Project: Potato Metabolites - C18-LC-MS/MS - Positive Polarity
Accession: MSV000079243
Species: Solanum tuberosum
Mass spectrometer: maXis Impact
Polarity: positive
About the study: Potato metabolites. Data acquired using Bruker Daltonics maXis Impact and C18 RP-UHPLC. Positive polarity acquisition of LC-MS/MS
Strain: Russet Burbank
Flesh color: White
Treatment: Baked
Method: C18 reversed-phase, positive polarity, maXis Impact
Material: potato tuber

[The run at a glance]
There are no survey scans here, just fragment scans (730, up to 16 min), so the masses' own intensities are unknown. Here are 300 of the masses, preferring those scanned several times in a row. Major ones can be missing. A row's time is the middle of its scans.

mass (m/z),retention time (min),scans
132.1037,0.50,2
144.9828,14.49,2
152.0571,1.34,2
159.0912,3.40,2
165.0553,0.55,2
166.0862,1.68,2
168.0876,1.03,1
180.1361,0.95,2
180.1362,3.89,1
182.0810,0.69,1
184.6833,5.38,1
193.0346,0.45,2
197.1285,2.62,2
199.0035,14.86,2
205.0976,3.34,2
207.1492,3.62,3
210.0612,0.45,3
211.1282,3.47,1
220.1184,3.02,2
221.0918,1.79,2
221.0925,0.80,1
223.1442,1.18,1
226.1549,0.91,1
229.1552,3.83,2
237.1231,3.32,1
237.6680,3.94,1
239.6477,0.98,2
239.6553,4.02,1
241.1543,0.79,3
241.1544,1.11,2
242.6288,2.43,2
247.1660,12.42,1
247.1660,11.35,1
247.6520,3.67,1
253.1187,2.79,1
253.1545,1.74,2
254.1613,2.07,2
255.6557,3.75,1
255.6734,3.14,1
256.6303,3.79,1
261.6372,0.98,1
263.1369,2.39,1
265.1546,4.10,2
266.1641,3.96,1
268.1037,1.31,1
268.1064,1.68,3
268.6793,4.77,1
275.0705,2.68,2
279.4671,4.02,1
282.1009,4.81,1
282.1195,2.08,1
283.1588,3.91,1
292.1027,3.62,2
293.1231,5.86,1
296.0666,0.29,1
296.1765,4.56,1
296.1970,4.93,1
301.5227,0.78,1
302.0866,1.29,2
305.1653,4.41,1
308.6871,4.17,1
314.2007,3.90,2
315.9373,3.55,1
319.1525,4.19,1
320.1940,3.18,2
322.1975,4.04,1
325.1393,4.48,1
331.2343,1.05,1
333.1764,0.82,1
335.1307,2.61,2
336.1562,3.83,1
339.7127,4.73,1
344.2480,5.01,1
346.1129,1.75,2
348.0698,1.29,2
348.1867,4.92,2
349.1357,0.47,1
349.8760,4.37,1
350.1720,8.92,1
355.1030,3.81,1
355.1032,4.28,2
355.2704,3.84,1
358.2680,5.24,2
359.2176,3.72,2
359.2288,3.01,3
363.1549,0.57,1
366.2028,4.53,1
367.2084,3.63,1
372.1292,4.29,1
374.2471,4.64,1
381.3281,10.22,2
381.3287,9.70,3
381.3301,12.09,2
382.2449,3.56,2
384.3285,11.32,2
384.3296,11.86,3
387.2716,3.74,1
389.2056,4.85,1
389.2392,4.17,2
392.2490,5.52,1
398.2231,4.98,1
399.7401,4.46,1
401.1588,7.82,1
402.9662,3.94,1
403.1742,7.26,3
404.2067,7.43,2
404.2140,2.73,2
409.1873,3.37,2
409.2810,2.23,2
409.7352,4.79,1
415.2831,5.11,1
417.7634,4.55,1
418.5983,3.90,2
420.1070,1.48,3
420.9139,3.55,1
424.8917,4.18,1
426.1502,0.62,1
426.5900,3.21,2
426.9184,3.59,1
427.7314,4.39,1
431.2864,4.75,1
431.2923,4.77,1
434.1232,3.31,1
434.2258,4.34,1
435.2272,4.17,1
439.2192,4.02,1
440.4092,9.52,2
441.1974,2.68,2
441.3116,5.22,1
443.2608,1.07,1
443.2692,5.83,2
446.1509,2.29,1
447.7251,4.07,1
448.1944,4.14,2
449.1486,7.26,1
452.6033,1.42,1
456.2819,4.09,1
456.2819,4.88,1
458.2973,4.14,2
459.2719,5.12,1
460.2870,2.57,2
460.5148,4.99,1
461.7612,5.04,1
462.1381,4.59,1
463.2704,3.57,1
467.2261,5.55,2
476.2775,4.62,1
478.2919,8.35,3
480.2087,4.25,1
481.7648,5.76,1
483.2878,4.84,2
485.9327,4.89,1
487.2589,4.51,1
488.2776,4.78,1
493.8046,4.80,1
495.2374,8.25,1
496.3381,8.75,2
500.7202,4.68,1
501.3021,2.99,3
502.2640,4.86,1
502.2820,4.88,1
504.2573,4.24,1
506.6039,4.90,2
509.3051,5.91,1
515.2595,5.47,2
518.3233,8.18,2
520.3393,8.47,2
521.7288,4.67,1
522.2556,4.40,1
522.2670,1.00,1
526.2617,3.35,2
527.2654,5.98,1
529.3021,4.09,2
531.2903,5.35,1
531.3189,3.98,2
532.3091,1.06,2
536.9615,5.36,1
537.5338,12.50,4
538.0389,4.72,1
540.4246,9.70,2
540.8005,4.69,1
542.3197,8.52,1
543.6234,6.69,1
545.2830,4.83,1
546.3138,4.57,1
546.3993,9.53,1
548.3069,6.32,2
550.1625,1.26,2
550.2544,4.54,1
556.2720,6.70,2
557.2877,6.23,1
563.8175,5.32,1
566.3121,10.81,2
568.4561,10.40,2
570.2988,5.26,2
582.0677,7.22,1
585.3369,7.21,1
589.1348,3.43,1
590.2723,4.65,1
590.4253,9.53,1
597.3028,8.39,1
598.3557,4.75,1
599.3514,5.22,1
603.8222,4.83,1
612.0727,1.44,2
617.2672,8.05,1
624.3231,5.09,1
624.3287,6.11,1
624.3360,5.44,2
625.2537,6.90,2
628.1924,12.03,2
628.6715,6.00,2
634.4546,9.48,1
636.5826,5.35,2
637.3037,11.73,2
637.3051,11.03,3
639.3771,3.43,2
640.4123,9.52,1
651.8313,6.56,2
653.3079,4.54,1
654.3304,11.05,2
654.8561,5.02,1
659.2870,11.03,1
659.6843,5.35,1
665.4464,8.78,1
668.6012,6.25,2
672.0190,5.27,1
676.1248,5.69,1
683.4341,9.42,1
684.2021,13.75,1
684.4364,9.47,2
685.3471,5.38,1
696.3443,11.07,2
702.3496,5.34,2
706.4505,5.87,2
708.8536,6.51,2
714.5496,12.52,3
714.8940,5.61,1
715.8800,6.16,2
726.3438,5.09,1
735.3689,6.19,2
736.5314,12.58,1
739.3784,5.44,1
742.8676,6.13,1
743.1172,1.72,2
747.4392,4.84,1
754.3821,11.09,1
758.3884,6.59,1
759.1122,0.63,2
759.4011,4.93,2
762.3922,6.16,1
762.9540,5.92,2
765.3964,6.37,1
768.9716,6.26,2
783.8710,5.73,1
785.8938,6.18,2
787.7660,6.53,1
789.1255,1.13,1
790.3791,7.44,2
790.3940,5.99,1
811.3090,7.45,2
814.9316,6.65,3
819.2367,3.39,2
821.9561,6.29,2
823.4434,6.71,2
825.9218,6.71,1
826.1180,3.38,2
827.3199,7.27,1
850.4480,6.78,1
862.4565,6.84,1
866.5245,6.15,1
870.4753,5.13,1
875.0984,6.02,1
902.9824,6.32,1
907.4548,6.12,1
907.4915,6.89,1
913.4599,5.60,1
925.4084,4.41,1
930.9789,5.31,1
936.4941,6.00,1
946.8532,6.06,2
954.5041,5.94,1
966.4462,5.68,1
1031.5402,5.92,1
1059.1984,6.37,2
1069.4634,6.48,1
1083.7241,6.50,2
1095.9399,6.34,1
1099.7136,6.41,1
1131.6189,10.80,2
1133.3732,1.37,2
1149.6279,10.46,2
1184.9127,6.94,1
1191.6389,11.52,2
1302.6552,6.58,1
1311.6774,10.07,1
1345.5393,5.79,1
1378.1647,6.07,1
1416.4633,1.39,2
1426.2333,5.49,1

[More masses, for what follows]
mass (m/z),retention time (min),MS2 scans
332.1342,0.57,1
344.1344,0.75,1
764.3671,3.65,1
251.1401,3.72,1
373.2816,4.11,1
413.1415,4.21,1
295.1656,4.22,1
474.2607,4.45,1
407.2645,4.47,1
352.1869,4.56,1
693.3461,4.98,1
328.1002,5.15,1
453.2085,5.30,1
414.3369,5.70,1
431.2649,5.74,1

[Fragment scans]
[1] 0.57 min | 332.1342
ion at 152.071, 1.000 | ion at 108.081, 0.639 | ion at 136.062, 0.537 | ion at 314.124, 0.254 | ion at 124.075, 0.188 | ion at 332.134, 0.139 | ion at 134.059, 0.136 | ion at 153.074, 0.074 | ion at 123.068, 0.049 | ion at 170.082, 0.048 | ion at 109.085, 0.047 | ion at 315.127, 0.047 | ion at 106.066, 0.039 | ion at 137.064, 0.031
[M+H]+ of C14H21NO8; a weak lead is Pyridoxine + O-Hex, Cc1ncc(COC2OC(CO)C(O)C(O)C2O)c(CO)c1O or something close to it. Confidence 0.65.
Peaks: 108.081: C7H10N+; 124.075: C7H10NO+; 134.059: C8H8NO+; 152.071: C8H10NO2+; 170.082: C8H12NO3+; 314.124: C14H20NO7+ (H2O lost); 332.134: C14H22NO8+ (precursor)
Chance of each structure for C14H21NO8 [M+H]+: Pyridoxine + O-Hex, Cc1ncc(COC2OC(CO)C(O)C(O)C2O)c(CO)c1O, p=23%; Cc1ncc(COCC2OC(O)C(O)C(O)C2O)c(CO)c1O, p=6%; Cc1ncc(COC2(CO)OC(CO)C(O)C2O)c(CO)c1O, p=4%; not listed, p=67%

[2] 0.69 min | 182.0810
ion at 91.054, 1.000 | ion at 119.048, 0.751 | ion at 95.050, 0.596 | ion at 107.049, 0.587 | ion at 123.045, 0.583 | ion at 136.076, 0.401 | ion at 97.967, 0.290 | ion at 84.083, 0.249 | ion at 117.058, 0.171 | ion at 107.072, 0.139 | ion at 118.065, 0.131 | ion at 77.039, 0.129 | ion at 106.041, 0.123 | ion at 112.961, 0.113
C9H11NO3, [M+H]+: Tyrosine or an isomer (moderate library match). NC(Cc1ccc(O)cc1)C(=O)O.
Peaks: 77.039: C6H5+; 91.054: C7H7+ (C2H5NO3 lost); 95.050: C6H7O+ (C3H5NO2 lost); 107.049: C7H7O+ (C2H5NO2 lost); 119.048: C8H7O+ (CH5NO2 lost); 123.045: C7H7O2+ (C2H5NO lost); 136.076: C8H10NO+ (CH2O2 lost)

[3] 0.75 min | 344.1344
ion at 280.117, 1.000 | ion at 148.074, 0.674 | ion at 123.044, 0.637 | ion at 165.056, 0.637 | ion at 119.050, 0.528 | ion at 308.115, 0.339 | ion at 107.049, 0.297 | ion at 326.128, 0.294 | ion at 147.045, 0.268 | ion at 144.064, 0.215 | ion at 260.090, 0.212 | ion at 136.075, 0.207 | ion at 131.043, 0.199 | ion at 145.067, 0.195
[M+H]+ of C15H21NO8; probably N-Fructosyl tyrosine, O=C(O)C(Cc1ccc(O)cc1)NCC1(O)OC(CO)C(O)C1O or a near isomer. Confidence 0.77.
Peaks: 107.049: C7H7O+; 119.050: C8H7O+; 123.044: C7H7O2+; 136.075: C8H10NO+; 147.045: C9H7O2+; 165.056: C9H9O3+; 280.117: C14H18NO5+ (CH2O2 + H2O lost); 308.115: C15H18NO6+ (2 H2O lost)
Chance of each structure for C15H21NO8 [M+H]+: N-(1-deoxy-fructopyranos-1-yl)-tyrosine betaine, O=C(O)C(Cc1ccc(O)cc1)NCC1(O)OCC(O)C(O)C1O, p=16%; N-Fructosyl tyrosine, O=C(O)C(Cc1ccc(O)cc1)NCC1(O)OC(CO)C(O)C1O, p=16%; O=C(O)C(Cc1ccc(O)cc1)NCC(=O)C(O)C(O)C(O)CO, p=4%; not listed, p=64%

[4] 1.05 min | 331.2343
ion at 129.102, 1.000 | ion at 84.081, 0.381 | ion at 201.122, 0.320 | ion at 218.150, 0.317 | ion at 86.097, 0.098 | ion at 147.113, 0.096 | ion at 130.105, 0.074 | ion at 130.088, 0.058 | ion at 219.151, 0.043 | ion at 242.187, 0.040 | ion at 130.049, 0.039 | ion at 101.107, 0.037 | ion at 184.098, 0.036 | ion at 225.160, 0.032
[M+H]+ of C15H30N4O4; a weak lead is Lys-Leu-Ala, CC(C)CC(NC(=O)C(N)CCCCN)C(=O)NC(C)C(=O)O or something close to it. Confidence 0.51.
Peaks: 84.081: C5H10N+; 86.097: C5H12N+; 147.113: C6H15N2O2+; 201.122: C9H17N2O3+; 218.150: C9H20N3O3+; 242.187: C12H24N3O2+ (C3H7NO2 lost)

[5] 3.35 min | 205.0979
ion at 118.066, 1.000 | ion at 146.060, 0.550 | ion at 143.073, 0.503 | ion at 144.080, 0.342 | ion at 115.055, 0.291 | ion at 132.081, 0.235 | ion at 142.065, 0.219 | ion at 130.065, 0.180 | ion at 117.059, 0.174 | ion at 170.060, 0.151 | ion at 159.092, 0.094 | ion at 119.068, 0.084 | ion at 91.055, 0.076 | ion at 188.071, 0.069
[M+H]+, C11H12N2O2, NC(Cc1c[nH]c2ccccc12)C(=O)O, Tryptophan [level 2].
Peaks: 91.055: C7H7+; 115.055: C9H7+ (C2H6N2O2 lost); 118.066: C8H8N+ (C3H5NO2 lost); 130.065: C9H8N+ indolylmethyl (quinolinium); 132.081: C9H10N+ (C2H3NO2 lost); 142.065: C10H8N+ (CH5NO2 lost); 144.080: C10H10N+ (CH3NO2 lost); 146.060: C9H8NO+ (C2H5NO lost); 159.092: C10H11N2+ tryptophan immonium; 170.060: C11H8NO+ (H2O + NH3 lost); 188.071: C11H10NO2+ (NH3 lost)

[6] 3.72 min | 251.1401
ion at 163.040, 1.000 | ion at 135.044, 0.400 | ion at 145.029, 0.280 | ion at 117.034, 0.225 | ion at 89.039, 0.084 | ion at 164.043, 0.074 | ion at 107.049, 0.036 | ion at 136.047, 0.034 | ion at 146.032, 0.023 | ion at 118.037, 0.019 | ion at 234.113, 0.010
Likely Caffeoyl putrescin, NCCCCNC(=O)C=Cc1ccc(O)c(O)c1 (C13H18N2O3, [M+H]+). Confidence 0.88.
Peaks: 89.039: C7H5+; 117.034: C8H5O+; 135.044: C8H7O2+; 163.040: C9H7O3+ caffeoyl acylium
Chance of each structure for C13H18N2O3 [M+H]+: Caffeoyl putrescin, NCCCCNC(=O)C=Cc1ccc(O)c(O)c1, p=88%; not listed, p=12%

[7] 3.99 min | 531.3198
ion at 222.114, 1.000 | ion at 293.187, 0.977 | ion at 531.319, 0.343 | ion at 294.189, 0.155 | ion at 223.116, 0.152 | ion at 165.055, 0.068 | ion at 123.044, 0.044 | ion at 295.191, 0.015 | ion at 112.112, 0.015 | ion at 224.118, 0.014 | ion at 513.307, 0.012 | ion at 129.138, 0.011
Likely Kukoamine A, O=C(CCc1ccc(O)c(O)c1)NCCCNCCCCNCCCNC(=O)CCc1ccc(O)c(O)c1 (C28H42N4O6, [M+H]+). Confidence 0.80.
Peaks: 123.044: C7H7O2+; 165.055: C9H9O3+; 222.114: C12H16NO3+; 293.187: C16H25N2O3+; 531.319: C28H43N4O6+ (precursor)
Chance of each structure for C28H42N4O6 [M+H]+: Kukoamine A, O=C(CCc1ccc(O)c(O)c1)NCCCNCCCCNCCCNC(=O)CCc1ccc(O)c(O)c1, p=80%; Kukoamine B, NCCCN(CCCCNCCCNC(=O)CCc1ccc(O)c(O)c1)C(=O)CCc1ccc(O)c(O)c1, p=14%; not listed, p=6%

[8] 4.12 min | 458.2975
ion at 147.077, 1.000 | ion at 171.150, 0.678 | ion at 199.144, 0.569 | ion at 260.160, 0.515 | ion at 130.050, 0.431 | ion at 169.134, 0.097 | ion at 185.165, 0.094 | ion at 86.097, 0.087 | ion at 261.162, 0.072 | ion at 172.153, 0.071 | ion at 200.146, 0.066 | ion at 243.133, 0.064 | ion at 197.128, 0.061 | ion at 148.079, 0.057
[M+H]+ of C21H39N5O6; a weak lead is CCC(C)C(NC(=O)C(NC(=O)C(N)C(C)C)C(C)C)C(=O)NC(CCC(N)=O)C(=O)O or something close to it. Confidence 0.52.
Peaks: 86.097: C5H12N+; 130.050: C5H8NO3+; 147.077: C5H11N2O3+; 169.134: C9H17N2O+; 171.150: C9H19N2O+; 185.165: C10H21N2O+; 197.128: C10H17N2O2+; 199.144: C10H19N2O2+; 243.133: C11H19N2O4+; 260.160: C11H22N3O4+

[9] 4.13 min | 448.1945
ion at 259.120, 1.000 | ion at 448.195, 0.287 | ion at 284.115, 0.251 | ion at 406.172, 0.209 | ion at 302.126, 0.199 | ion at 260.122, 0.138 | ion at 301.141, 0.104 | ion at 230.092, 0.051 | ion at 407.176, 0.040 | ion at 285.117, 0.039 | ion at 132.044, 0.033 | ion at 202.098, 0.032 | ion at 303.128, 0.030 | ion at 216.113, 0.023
[M+H]+ of C19H25N7O6; best candidate, uncertain: NC1=NC2NCC(CNc3ccc(C(=O)NC(CCC(=O)O)C(=O)O)cc3)NC2C(=O)N1. Confidence 0.59. Likely class: Carboxylic acids and derivatives.
Peaks: 230.092: C12H12N3O2+; 302.126: C14H16N5O3+; 406.172: C18H24N5O6+ (CH2N2 lost); 448.195: C19H26N7O6+ (precursor)
Chance of each structure for C19H25N7O6 [M+H]+: NC1=NC2NCC(CNc3ccc(C(=O)NC(CCC(=O)O)C(=O)O)cc3)NC2C(=O)N1, p=59%; not listed, p=41%

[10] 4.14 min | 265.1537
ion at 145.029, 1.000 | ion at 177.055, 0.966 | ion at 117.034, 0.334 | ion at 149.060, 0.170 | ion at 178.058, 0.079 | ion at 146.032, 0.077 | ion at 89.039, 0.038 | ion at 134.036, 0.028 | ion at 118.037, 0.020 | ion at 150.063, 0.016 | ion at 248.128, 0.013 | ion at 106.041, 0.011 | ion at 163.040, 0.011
[M+H]+, C14H20N2O3, COc1cc(C=CC(=O)NCCCCN)ccc1O, Feruloylputrescine [level 2] No standard was run, so an isomer is possible.
Peaks: 89.039: C7H5+; 117.034: C8H5O+; 145.029: C9H5O2+; 149.060: C9H9O2+; 163.040: C9H7O3+ caffeoyl acylium; 177.055: C10H9O3+ feruloyl acylium; 248.128: C14H18NO3+ (NH3 lost)

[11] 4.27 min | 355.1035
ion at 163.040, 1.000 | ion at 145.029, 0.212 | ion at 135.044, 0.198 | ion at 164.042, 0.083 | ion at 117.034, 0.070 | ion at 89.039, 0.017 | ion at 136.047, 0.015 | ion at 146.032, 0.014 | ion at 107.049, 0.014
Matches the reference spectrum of Chlorogenic Acid. Formula C16H18O9, ion [M+H]+, structure O=C(C=Cc1ccc(O)c(O)c1)OC1CC(O)(C(=O)O)CC(O)C1O. The isomer Cryptochlorogenic acid (O=C(C=Cc1ccc(O)c(O)c1)OC1C(O)CC(O)(C(=O)O)CC1O) fits about as well.
Peaks: 89.039: C7H5+; 107.049: C7H7O+; 117.034: C8H5O+; 135.044: C8H7O2+; 145.029: C9H5O2+; 163.040: C9H7O3+

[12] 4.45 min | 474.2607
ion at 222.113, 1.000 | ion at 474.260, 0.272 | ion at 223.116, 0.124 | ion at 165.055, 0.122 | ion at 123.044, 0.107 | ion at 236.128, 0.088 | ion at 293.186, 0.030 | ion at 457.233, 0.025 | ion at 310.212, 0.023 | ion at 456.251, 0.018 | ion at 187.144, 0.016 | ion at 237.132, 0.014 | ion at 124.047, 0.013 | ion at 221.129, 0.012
Likely Di-dihydrocaffeoyl spermidine, O=C(CCc1ccc(O)c(O)c1)NCCCCNCCCNC(=O)CCc1ccc(O)c(O)c1 (C25H35N3O6, [M+H]+). Confidence 0.80.
Peaks: 123.044: C7H7O2+; 165.055: C9H9O3+; 222.113: C12H16NO3+; 236.128: C13H18NO3+; 474.260: C25H36N3O6+ (precursor)
Chance of each structure for C25H35N3O6 [M+H]+: Di-dihydrocaffeoyl spermidine, O=C(CCc1ccc(O)c(O)c1)NCCCCNCCCNC(=O)CCc1ccc(O)c(O)c1, p=80%; NCCCCN(CCCNC(=O)CCc1ccc(O)c(O)c1)C(=O)CCc1ccc(O)c(O)c1, p=6%; NCCCNCCCCN(C(=O)CCc1ccc(O)c(O)c1)C(=O)CCc1ccc(O)c(O)c1, p=3%; NCCCN(CCCCNC(=O)CCc1ccc(O)c(O)c1)C(=O)CCc1ccc(O)c(O)c1, p=3%; not listed, p=8%

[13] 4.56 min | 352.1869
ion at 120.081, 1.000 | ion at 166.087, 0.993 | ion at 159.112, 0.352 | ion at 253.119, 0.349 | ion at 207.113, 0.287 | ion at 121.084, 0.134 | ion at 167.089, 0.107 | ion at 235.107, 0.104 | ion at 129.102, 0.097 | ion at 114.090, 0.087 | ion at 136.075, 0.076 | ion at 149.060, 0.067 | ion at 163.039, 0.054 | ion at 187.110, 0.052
[M+H]+ of C17H25N3O5; a weak lead is Val-Ser-Phe, CC(C)C(N)C(=O)NC(CO)C(=O)NC(Cc1ccccc1)C(=O)O or something close to it. Confidence 0.54.
Peaks: 136.075: C8H10NO+; 149.060: C9H9O2+; 159.112: C7H15N2O2+; 163.039: C9H7O3+; 166.087: C9H12NO2+; 207.113: C11H15N2O2+; 235.107: C12H15N2O3+; 253.119: C12H17N2O4+ (C5H9NO lost)

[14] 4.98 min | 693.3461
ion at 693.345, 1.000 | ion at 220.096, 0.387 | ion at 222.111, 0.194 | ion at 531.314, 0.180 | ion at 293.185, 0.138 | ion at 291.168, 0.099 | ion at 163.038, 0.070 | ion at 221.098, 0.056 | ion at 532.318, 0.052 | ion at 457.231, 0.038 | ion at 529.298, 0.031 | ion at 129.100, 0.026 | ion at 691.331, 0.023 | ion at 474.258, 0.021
Likely O=C(C=Cc1ccc(O)c(O)c1)NCCCN(CCCCNCCCNC(=O)CCc1ccc(O)c(O)c1)C(=O)CCc1ccc(O)c(O)c1 (C37H48N4O9, [M+H]+). Confidence 0.70.
Peaks: 220.096: C12H14NO3+; 293.185: C16H25N2O3+; 474.258: C25H36N3O6+; 693.345: C37H49N4O9+ (precursor)
Chance of each structure for C37H48N4O9 [M+H]+: O=C(C=Cc1ccc(O)c(O)c1)NCCCN(CCCCNCCCNC(=O)CCc1ccc(O)c(O)c1)C(=O)CCc1ccc(O)c(O)c1, p=70%; not listed, p=30%

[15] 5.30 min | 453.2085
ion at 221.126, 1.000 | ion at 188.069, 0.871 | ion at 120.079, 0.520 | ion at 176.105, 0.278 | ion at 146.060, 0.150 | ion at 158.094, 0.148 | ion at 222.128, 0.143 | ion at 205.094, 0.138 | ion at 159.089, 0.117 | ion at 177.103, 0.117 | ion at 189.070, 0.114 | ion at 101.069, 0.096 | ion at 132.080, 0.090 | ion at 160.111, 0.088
[M+H]+ of C24H28N4O5; probably CC(O)C(N)C(=O)NC(Cc1ccccc1)C(=O)NC(Cc1c[nH]c2ccccc12)C(=O)O or a near isomer. Confidence 0.72. Likely class: Polypeptides.
Peaks: 132.080: C9H10N+; 146.060: C9H8NO+; 160.111: C11H14N+; 177.103: C10H13N2O+; 205.094: C6H13N4O4+

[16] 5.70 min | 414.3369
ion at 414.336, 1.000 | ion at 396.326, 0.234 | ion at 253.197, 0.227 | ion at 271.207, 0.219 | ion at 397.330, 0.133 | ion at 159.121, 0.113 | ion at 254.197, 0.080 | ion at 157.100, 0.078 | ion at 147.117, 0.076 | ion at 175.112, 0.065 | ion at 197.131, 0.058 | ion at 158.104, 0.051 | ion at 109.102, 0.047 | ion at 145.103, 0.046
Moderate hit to Solasodine, CC1CCC2(NC1)OC1CC3C4CC=C5CC(O)CCC5(C)C4CCC3(C)C1C2C; C27H43NO2 as [M+H]+. The formula is firmer than the structure.
Peaks: 109.102: C8H13+; 147.117: C11H15+; 175.112: C12H15O+; 197.131: C15H17+; 253.197: C19H25+; 271.207: C19H27O+; 396.326: C27H42NO+ (H2O lost); 414.336: C27H44NO2+ (precursor)

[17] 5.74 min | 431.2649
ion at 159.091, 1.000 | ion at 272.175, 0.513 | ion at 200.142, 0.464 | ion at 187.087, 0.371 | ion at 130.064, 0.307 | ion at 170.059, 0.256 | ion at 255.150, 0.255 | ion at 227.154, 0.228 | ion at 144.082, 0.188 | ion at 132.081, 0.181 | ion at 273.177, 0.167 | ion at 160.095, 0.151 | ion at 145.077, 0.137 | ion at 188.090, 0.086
[M+H]+ of C23H34N4O4; a weak lead is CCC(C)C(NC(=O)C(N)Cc1c[nH]c2ccccc12)C(=O)NC(CC(C)C)C(=O)O or something close to it. Confidence 0.52.
Peaks: 130.064: C9H8N+; 132.081: C9H10N+; 144.082: C10H10N+; 145.077: C9H9N2+; 159.091: C10H11N2+; 170.059: C11H8NO+; 187.087: C11H11N2O+; 227.154: C15H19N2+; 255.150: C16H19N2O+; 272.175: C16H22N3O+
Chance of each structure for C23H34N4O4 [M+H]+: CCC(C)C(NC(=O)C(N)Cc1c[nH]c2ccccc12)C(=O)NC(CC(C)C)C(=O)O, p=12%; CCC(C)C(NC(=O)C(CC(C)C)NC(=O)C(N)Cc1c[nH]c2ccccc12)C(=O)O, p=11%; CCC(C)C(NC(=O)C(NC(=O)C(N)Cc1c[nH]c2ccccc12)C(C)CC)C(=O)O, p=9%; CC(C)CC(NC(=O)C(CC(C)C)NC(=O)C(N)Cc1c[nH]c2ccccc12)C(=O)O, p=9%; not listed, p=59%

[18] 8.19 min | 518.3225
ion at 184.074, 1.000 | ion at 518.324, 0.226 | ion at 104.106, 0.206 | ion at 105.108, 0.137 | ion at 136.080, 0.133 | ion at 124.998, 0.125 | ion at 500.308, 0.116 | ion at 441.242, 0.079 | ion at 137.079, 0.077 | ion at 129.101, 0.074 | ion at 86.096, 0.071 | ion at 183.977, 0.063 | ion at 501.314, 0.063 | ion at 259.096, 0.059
Level 3: LPC 18:3 | C26H48NO7P | [M+H]+.
Peaks: 86.096: C5H12N+; 104.106: C5H14NO+; 184.074: C5H15NO4P+; 441.242: C23H38O6P+; 518.324: C26H49NO7P+ (precursor)

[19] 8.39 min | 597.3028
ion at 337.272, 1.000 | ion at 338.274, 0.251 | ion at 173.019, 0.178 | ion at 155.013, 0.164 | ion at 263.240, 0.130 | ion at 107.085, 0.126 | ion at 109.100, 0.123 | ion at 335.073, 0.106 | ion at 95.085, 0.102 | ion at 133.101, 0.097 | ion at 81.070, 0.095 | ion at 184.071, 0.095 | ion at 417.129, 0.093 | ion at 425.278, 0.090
Tentatively the lipid LPI 18:2 (C27H49O12P, [M+H]+). Confidence 0.58.
Peaks: 81.070: C6H9+; 95.085: C7H11+; 107.085: C8H11+; 109.100: C8H13+; 133.101: C10H13+; 335.073: C9H20O11P+; 337.272: C21H37O3+

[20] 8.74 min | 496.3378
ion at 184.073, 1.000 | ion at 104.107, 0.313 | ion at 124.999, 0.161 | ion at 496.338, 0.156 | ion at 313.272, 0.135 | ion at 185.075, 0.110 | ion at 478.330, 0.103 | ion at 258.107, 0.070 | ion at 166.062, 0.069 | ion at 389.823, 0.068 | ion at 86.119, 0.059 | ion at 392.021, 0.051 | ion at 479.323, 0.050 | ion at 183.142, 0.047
[M+H]+ of LPC 16:0, C24H50NO7P (rule-based lipid annotation). Branching and the place of the chain on the backbone are not determined.
Peaks: 104.107: C5H14NO+; 124.999: C2H6O4P+; 166.062: C5H13NO3P+; 184.073: C5H15NO4P+; 313.272: C19H37O3+; 478.330: C24H49NO6P+ (H2O lost); 496.338: C24H51NO7P+ (precursor)

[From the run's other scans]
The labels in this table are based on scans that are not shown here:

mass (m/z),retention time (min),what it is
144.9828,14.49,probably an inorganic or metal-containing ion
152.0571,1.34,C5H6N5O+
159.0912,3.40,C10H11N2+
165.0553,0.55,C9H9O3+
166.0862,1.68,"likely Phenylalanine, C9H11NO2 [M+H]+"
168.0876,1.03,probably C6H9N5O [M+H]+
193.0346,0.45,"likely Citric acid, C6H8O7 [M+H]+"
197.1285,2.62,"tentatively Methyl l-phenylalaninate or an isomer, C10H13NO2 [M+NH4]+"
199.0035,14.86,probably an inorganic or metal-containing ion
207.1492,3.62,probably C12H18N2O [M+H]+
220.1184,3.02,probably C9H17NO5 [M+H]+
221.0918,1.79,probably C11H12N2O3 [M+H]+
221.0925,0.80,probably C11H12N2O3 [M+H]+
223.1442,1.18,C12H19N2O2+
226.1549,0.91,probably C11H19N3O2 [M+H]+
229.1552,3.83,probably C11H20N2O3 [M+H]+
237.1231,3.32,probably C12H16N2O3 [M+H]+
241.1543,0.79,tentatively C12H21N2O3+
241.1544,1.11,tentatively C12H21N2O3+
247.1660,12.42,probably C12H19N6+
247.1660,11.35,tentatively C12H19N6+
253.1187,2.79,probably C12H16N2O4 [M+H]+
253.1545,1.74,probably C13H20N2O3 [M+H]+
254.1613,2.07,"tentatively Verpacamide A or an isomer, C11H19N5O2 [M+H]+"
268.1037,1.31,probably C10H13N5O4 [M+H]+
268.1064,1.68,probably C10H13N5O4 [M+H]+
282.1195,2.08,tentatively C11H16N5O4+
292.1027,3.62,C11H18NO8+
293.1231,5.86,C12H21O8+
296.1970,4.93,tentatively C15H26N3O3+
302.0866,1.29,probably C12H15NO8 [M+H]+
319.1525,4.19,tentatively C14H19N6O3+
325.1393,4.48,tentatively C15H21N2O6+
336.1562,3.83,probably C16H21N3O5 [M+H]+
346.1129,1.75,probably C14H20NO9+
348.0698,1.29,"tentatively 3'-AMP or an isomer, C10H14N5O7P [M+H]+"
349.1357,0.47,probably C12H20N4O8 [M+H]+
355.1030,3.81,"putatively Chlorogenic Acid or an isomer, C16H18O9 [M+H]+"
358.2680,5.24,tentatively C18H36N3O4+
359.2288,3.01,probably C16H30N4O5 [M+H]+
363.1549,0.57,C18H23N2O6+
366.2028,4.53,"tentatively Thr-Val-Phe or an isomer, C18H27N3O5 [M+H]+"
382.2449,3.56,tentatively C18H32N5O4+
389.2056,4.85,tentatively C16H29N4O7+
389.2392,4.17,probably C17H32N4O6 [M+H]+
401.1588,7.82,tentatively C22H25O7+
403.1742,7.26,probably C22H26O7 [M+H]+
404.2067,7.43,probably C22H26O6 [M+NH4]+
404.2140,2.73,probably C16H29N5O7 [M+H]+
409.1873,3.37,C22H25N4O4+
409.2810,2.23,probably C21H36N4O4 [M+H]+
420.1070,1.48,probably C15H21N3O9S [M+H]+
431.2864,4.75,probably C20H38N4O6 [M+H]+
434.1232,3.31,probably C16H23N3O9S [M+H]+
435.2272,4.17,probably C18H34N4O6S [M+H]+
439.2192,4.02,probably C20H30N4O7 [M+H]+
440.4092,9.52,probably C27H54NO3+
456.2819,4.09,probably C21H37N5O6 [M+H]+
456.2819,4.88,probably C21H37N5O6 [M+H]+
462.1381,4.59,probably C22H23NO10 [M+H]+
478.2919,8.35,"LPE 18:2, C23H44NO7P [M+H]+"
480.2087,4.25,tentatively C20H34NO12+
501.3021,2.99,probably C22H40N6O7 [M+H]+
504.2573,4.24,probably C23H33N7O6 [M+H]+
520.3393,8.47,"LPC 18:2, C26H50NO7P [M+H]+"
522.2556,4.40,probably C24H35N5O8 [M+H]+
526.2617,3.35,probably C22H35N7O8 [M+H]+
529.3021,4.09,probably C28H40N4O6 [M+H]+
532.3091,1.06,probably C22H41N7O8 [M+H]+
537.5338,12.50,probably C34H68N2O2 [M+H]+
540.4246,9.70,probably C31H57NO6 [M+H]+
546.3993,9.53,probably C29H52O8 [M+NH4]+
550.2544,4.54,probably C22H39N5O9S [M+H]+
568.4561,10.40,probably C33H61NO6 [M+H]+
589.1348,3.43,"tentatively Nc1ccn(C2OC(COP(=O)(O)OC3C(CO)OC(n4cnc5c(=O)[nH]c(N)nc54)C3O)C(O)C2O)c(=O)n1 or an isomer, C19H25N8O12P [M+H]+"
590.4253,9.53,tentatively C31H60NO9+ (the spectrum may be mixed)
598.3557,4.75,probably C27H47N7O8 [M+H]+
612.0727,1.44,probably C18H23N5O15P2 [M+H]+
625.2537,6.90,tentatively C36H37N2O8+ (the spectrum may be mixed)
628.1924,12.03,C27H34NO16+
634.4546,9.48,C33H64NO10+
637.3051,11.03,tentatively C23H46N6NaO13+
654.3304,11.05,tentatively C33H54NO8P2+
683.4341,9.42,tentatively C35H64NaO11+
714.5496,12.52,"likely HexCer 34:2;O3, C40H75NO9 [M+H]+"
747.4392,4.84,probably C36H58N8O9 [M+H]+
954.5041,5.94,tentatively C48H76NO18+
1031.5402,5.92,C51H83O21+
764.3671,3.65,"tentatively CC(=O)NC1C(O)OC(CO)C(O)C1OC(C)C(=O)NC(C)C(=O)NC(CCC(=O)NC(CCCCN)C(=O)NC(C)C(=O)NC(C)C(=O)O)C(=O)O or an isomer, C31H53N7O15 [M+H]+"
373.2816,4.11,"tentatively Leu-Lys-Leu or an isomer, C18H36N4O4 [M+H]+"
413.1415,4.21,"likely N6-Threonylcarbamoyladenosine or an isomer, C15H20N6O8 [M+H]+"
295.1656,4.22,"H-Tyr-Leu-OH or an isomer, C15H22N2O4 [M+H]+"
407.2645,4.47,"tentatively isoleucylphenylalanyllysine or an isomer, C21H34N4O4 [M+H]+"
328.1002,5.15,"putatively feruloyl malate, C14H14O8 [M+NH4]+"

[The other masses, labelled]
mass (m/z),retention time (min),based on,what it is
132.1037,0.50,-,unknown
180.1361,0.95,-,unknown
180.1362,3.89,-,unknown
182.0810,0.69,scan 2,"tentatively Tyrosine or an isomer, C9H11NO3 [M+H]+"
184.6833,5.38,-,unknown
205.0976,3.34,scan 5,"putatively Tryptophan, C11H12N2O2 [M+H]+"
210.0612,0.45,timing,probably [M+NH4]+ of the molecule that gives 193.0346 (likely Citric acid)
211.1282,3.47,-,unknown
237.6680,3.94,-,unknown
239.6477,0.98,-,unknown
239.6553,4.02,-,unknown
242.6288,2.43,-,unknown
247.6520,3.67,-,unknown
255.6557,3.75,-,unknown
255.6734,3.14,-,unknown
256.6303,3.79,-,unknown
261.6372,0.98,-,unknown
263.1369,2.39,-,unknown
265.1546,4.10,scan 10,"putatively Feruloylputrescine, C14H20N2O3 [M+H]+"
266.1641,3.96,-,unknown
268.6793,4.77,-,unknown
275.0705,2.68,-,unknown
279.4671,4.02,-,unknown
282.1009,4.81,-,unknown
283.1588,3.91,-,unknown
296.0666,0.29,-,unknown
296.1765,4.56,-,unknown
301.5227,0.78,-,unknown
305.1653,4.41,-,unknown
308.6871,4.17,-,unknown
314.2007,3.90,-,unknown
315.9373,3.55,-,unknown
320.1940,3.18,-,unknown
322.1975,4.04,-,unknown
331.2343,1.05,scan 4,"tentatively Lys-Leu-Ala or an isomer, C15H30N4O4 [M+H]+"
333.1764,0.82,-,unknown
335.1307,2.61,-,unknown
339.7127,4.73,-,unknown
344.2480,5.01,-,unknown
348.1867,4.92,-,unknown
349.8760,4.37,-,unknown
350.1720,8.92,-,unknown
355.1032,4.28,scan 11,"putatively Chlorogenic Acid or an isomer, C16H18O9 [M+H]+"
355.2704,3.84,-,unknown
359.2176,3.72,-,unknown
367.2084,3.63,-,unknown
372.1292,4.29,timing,probably [M+NH4]+ of the molecule that gives 355.1032 (putatively Chlorogenic Acid or an isomer)
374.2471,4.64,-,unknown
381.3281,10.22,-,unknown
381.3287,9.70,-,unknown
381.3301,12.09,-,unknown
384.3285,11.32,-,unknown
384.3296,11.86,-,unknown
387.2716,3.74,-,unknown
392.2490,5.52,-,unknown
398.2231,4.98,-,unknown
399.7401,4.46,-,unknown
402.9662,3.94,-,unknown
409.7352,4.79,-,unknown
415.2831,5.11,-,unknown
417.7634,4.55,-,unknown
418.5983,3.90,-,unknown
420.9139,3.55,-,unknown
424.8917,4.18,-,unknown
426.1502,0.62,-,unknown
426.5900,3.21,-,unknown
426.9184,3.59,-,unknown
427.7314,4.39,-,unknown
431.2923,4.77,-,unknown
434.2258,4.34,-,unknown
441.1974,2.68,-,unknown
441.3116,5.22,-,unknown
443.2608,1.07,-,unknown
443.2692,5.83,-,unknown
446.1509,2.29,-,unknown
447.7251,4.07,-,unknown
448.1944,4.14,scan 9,"tentatively NC1=NC2NCC(CNc3ccc(C(=O)NC(CCC(=O)O)C(=O)O)cc3)NC2C(=O)N1, C19H25N7O6 [M+H]+"
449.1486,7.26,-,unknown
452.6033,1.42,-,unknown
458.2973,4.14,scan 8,"tentatively CCC(C)C(NC(=O)C(NC(=O)C(N)C(C)C)C(C)C)C(=O)NC(CCC(N)=O)C(=O)O or an isomer, C21H39N5O6 [M+H]+"
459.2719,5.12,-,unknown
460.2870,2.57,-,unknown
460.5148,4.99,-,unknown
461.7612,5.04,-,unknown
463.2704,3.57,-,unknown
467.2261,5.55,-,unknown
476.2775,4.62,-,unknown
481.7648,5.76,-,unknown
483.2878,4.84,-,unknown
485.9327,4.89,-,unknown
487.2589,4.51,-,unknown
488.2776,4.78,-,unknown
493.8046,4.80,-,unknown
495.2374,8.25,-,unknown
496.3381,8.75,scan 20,"LPC 16:0, C24H50NO7P [M+H]+"
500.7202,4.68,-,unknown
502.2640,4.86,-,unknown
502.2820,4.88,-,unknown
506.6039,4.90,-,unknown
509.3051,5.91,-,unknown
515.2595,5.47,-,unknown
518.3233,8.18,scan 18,"LPC 18:3, C26H48NO7P [M+H]+"
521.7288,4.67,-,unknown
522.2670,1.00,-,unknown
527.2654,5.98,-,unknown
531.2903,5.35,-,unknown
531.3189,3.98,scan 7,"likely Kukoamine A, C28H42N4O6 [M+H]+"
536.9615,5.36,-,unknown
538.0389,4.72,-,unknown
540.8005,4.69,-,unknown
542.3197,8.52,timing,probably [M+Na]+ of the molecule that gives 520.3393 (LPC 18:2)
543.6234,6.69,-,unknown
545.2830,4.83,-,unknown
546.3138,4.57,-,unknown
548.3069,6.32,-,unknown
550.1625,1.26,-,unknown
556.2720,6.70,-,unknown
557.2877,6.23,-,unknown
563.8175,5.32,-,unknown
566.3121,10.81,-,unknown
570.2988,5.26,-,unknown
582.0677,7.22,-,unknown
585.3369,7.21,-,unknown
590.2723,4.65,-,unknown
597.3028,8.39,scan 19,"tentatively LPI 18:2, C27H49O12P [M+H]+"
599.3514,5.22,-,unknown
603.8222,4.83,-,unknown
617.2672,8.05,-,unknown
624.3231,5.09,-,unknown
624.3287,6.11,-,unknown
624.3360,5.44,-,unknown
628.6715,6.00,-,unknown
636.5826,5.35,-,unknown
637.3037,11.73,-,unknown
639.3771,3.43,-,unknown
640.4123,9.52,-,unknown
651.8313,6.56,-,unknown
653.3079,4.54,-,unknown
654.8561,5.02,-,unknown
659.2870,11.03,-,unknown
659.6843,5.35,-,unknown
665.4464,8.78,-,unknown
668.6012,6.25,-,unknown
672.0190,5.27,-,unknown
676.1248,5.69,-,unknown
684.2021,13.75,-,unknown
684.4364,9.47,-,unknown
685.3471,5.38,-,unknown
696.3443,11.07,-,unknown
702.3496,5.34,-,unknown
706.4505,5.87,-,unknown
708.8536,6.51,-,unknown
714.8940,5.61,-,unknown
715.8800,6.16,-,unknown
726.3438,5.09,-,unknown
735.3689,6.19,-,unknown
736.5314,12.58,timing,probably [M+Na]+ of the molecule that gives 714.5496 (likely HexCer 34:2;O3)
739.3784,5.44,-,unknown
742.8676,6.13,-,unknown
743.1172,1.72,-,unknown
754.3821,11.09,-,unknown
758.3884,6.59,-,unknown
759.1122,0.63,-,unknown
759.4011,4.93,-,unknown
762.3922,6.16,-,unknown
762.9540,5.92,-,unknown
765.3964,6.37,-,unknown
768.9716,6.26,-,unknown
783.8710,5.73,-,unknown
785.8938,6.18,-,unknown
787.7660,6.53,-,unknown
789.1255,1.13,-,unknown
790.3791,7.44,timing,probably [2M+NH4]+ of the molecule that gives 404.2067 (C22H26O6)
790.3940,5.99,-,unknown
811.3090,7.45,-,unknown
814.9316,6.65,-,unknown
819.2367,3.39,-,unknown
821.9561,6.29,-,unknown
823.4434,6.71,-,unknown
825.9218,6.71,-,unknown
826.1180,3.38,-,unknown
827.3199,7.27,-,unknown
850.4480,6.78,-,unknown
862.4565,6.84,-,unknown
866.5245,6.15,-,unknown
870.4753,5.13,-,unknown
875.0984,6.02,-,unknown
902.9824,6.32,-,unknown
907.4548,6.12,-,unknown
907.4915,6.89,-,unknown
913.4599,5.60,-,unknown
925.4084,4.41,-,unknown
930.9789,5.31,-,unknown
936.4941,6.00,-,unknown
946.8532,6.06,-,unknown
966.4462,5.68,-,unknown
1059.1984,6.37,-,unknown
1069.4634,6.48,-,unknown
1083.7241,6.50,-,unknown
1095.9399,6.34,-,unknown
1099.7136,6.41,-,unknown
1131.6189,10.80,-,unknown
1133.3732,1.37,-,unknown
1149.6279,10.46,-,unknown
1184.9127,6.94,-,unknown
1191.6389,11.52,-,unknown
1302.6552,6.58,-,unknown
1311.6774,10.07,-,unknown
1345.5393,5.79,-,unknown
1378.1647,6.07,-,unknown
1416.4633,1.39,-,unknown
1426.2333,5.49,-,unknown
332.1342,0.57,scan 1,"tentatively Pyridoxine + O-Hex or an isomer, C14H21NO8 [M+H]+"
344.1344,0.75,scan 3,"likely N-Fructosyl tyrosine or an isomer, C15H21NO8 [M+H]+"
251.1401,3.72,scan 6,"likely Caffeoyl putrescin, C13H18N2O3 [M+H]+"
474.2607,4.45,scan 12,"likely Di-dihydrocaffeoyl spermidine, C25H35N3O6 [M+H]+"
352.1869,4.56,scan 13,"tentatively Val-Ser-Phe or an isomer, C17H25N3O5 [M+H]+"
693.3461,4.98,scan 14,"likely O=C(C=Cc1ccc(O)c(O)c1)NCCCN(CCCCNCCCNC(=O)CCc1ccc(O)c(O)c1)C(=O)CCc1ccc(O)c(O)c1, C37H48N4O9 [M+H]+"
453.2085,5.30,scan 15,"likely CC(O)C(N)C(=O)NC(Cc1ccccc1)C(=O)NC(Cc1c[nH]c2ccccc12)C(=O)O or an isomer, C24H28N4O5 [M+H]+"
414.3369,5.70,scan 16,"tentatively Solasodine or an isomer, C27H43NO2 [M+H]+"
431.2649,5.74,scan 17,"tentatively CCC(C)C(NC(=O)C(N)Cc1c[nH]c2ccccc12)C(=O)NC(CC(C)C)C(=O)O or an isomer, C23H34N4O4 [M+H]+"

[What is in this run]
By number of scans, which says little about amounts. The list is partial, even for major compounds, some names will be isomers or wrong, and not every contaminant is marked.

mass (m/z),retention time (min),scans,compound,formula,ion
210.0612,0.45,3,likely Citric acid,C6H8O7,probably [M+NH4]+
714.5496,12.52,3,likely HexCer 34:2;O3,C40H75NO9,[M+H]+
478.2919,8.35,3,LPE 18:2,C23H44NO7P,[M+H]+
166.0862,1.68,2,likely Phenylalanine,C9H11NO2,[M+H]+
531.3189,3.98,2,likely Kukoamine A,C28H42N4O6,[M+H]+
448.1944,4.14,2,tentatively NC1=NC2NCC(CNc3ccc(C(=O)NC(CCC(=O)O)C(=O)O)cc3)NC2C(=O)N1,C19H25N7O6,[M+H]+
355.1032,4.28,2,putatively Chlorogenic Acid or an isomer,C16H18O9,[M+H]+
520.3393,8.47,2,LPC 18:2,C26H50NO7P,[M+H]+
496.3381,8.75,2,LPC 16:0,C24H50NO7P,[M+H]+
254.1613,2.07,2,tentatively Verpacamide A or an isomer,C11H19N5O2,[M+H]+
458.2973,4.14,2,tentatively CCC(C)C(NC(=O)C(NC(=O)C(N)C(C)C)C(C)C)C(=O)NC(CCC(N)=O)C(=O)O or an isomer,C21H39N5O6,[M+H]+
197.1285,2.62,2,tentatively Methyl l-phenylalaninate or an isomer,C10H13NO2,[M+NH4]+
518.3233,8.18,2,LPC 18:3,C26H48NO7P,[M+H]+
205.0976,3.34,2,putatively Tryptophan,C11H12N2O2,[M+H]+
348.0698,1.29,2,tentatively 3'-AMP or an isomer,C10H14N5O7P,[M+H]+
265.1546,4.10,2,putatively Feruloylputrescine,C14H20N2O3,[M+H]+
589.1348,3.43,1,tentatively Nc1ccn(C2OC(COP(=O)(O)OC3C(CO)OC(n4cnc5c(=O)[nH]c(N)nc54)C3O)C(O)C2O)c(=O)n1 or an isomer,C19H25N8O12P,[M+H]+
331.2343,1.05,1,tentatively Lys-Leu-Ala or an isomer,C15H30N4O4,[M+H]+
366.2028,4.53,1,tentatively Thr-Val-Phe or an isomer,C18H27N3O5,[M+H]+
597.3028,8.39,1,tentatively LPI 18:2,C27H49O12P,[M+H]+
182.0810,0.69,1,tentatively Tyrosine or an isomer,C9H11NO3,[M+H]+
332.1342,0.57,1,tentatively Pyridoxine + O-Hex or an isomer,C14H21NO8,[M+H]+
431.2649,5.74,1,tentatively CCC(C)C(NC(=O)C(N)Cc1c[nH]c2ccccc12)C(=O)NC(CC(C)C)C(=O)O or an isomer,C23H34N4O4,[M+H]+
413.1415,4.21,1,likely N6-Threonylcarbamoyladenosine or an isomer,C15H20N6O8,[M+H]+
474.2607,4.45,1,likely Di-dihydrocaffeoyl spermidine,C25H35N3O6,[M+H]+
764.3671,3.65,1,tentatively CC(=O)NC1C(O)OC(CO)C(O)C1OC(C)C(=O)NC(C)C(=O)NC(CCC(=O)NC(CCCCN)C(=O)NC(C)C(=O)NC(C)C(=O)O)C(=O)O or an isomer,C31H53N7O15,[M+H]+
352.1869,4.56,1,tentatively Val-Ser-Phe or an isomer,C17H25N3O5,[M+H]+
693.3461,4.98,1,likely O=C(C=Cc1ccc(O)c(O)c1)NCCCN(CCCCNCCCNC(=O)CCc1ccc(O)c(O)c1)C(=O)CCc1ccc(O)c(O)c1,C37H48N4O9,[M+H]+
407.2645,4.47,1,tentatively isoleucylphenylalanyllysine or an isomer,C21H34N4O4,[M+H]+
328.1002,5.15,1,putatively feruloyl malate,C14H14O8,[M+NH4]+
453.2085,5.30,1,likely CC(O)C(N)C(=O)NC(Cc1ccccc1)C(=O)NC(Cc1c[nH]c2ccccc12)C(=O)O or an isomer,C24H28N4O5,[M+H]+
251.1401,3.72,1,likely Caffeoyl putrescin,C13H18N2O3,[M+H]+
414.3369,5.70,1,tentatively Solasodine or an isomer,C27H43NO2,[M+H]+
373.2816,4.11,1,tentatively Leu-Lys-Leu or an isomer,C18H36N4O4,[M+H]+
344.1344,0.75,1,likely N-Fructosyl tyrosine or an isomer,C15H21NO8,[M+H]+
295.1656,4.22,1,H-Tyr-Leu-OH or an isomer,C15H22N2O4,[M+H]+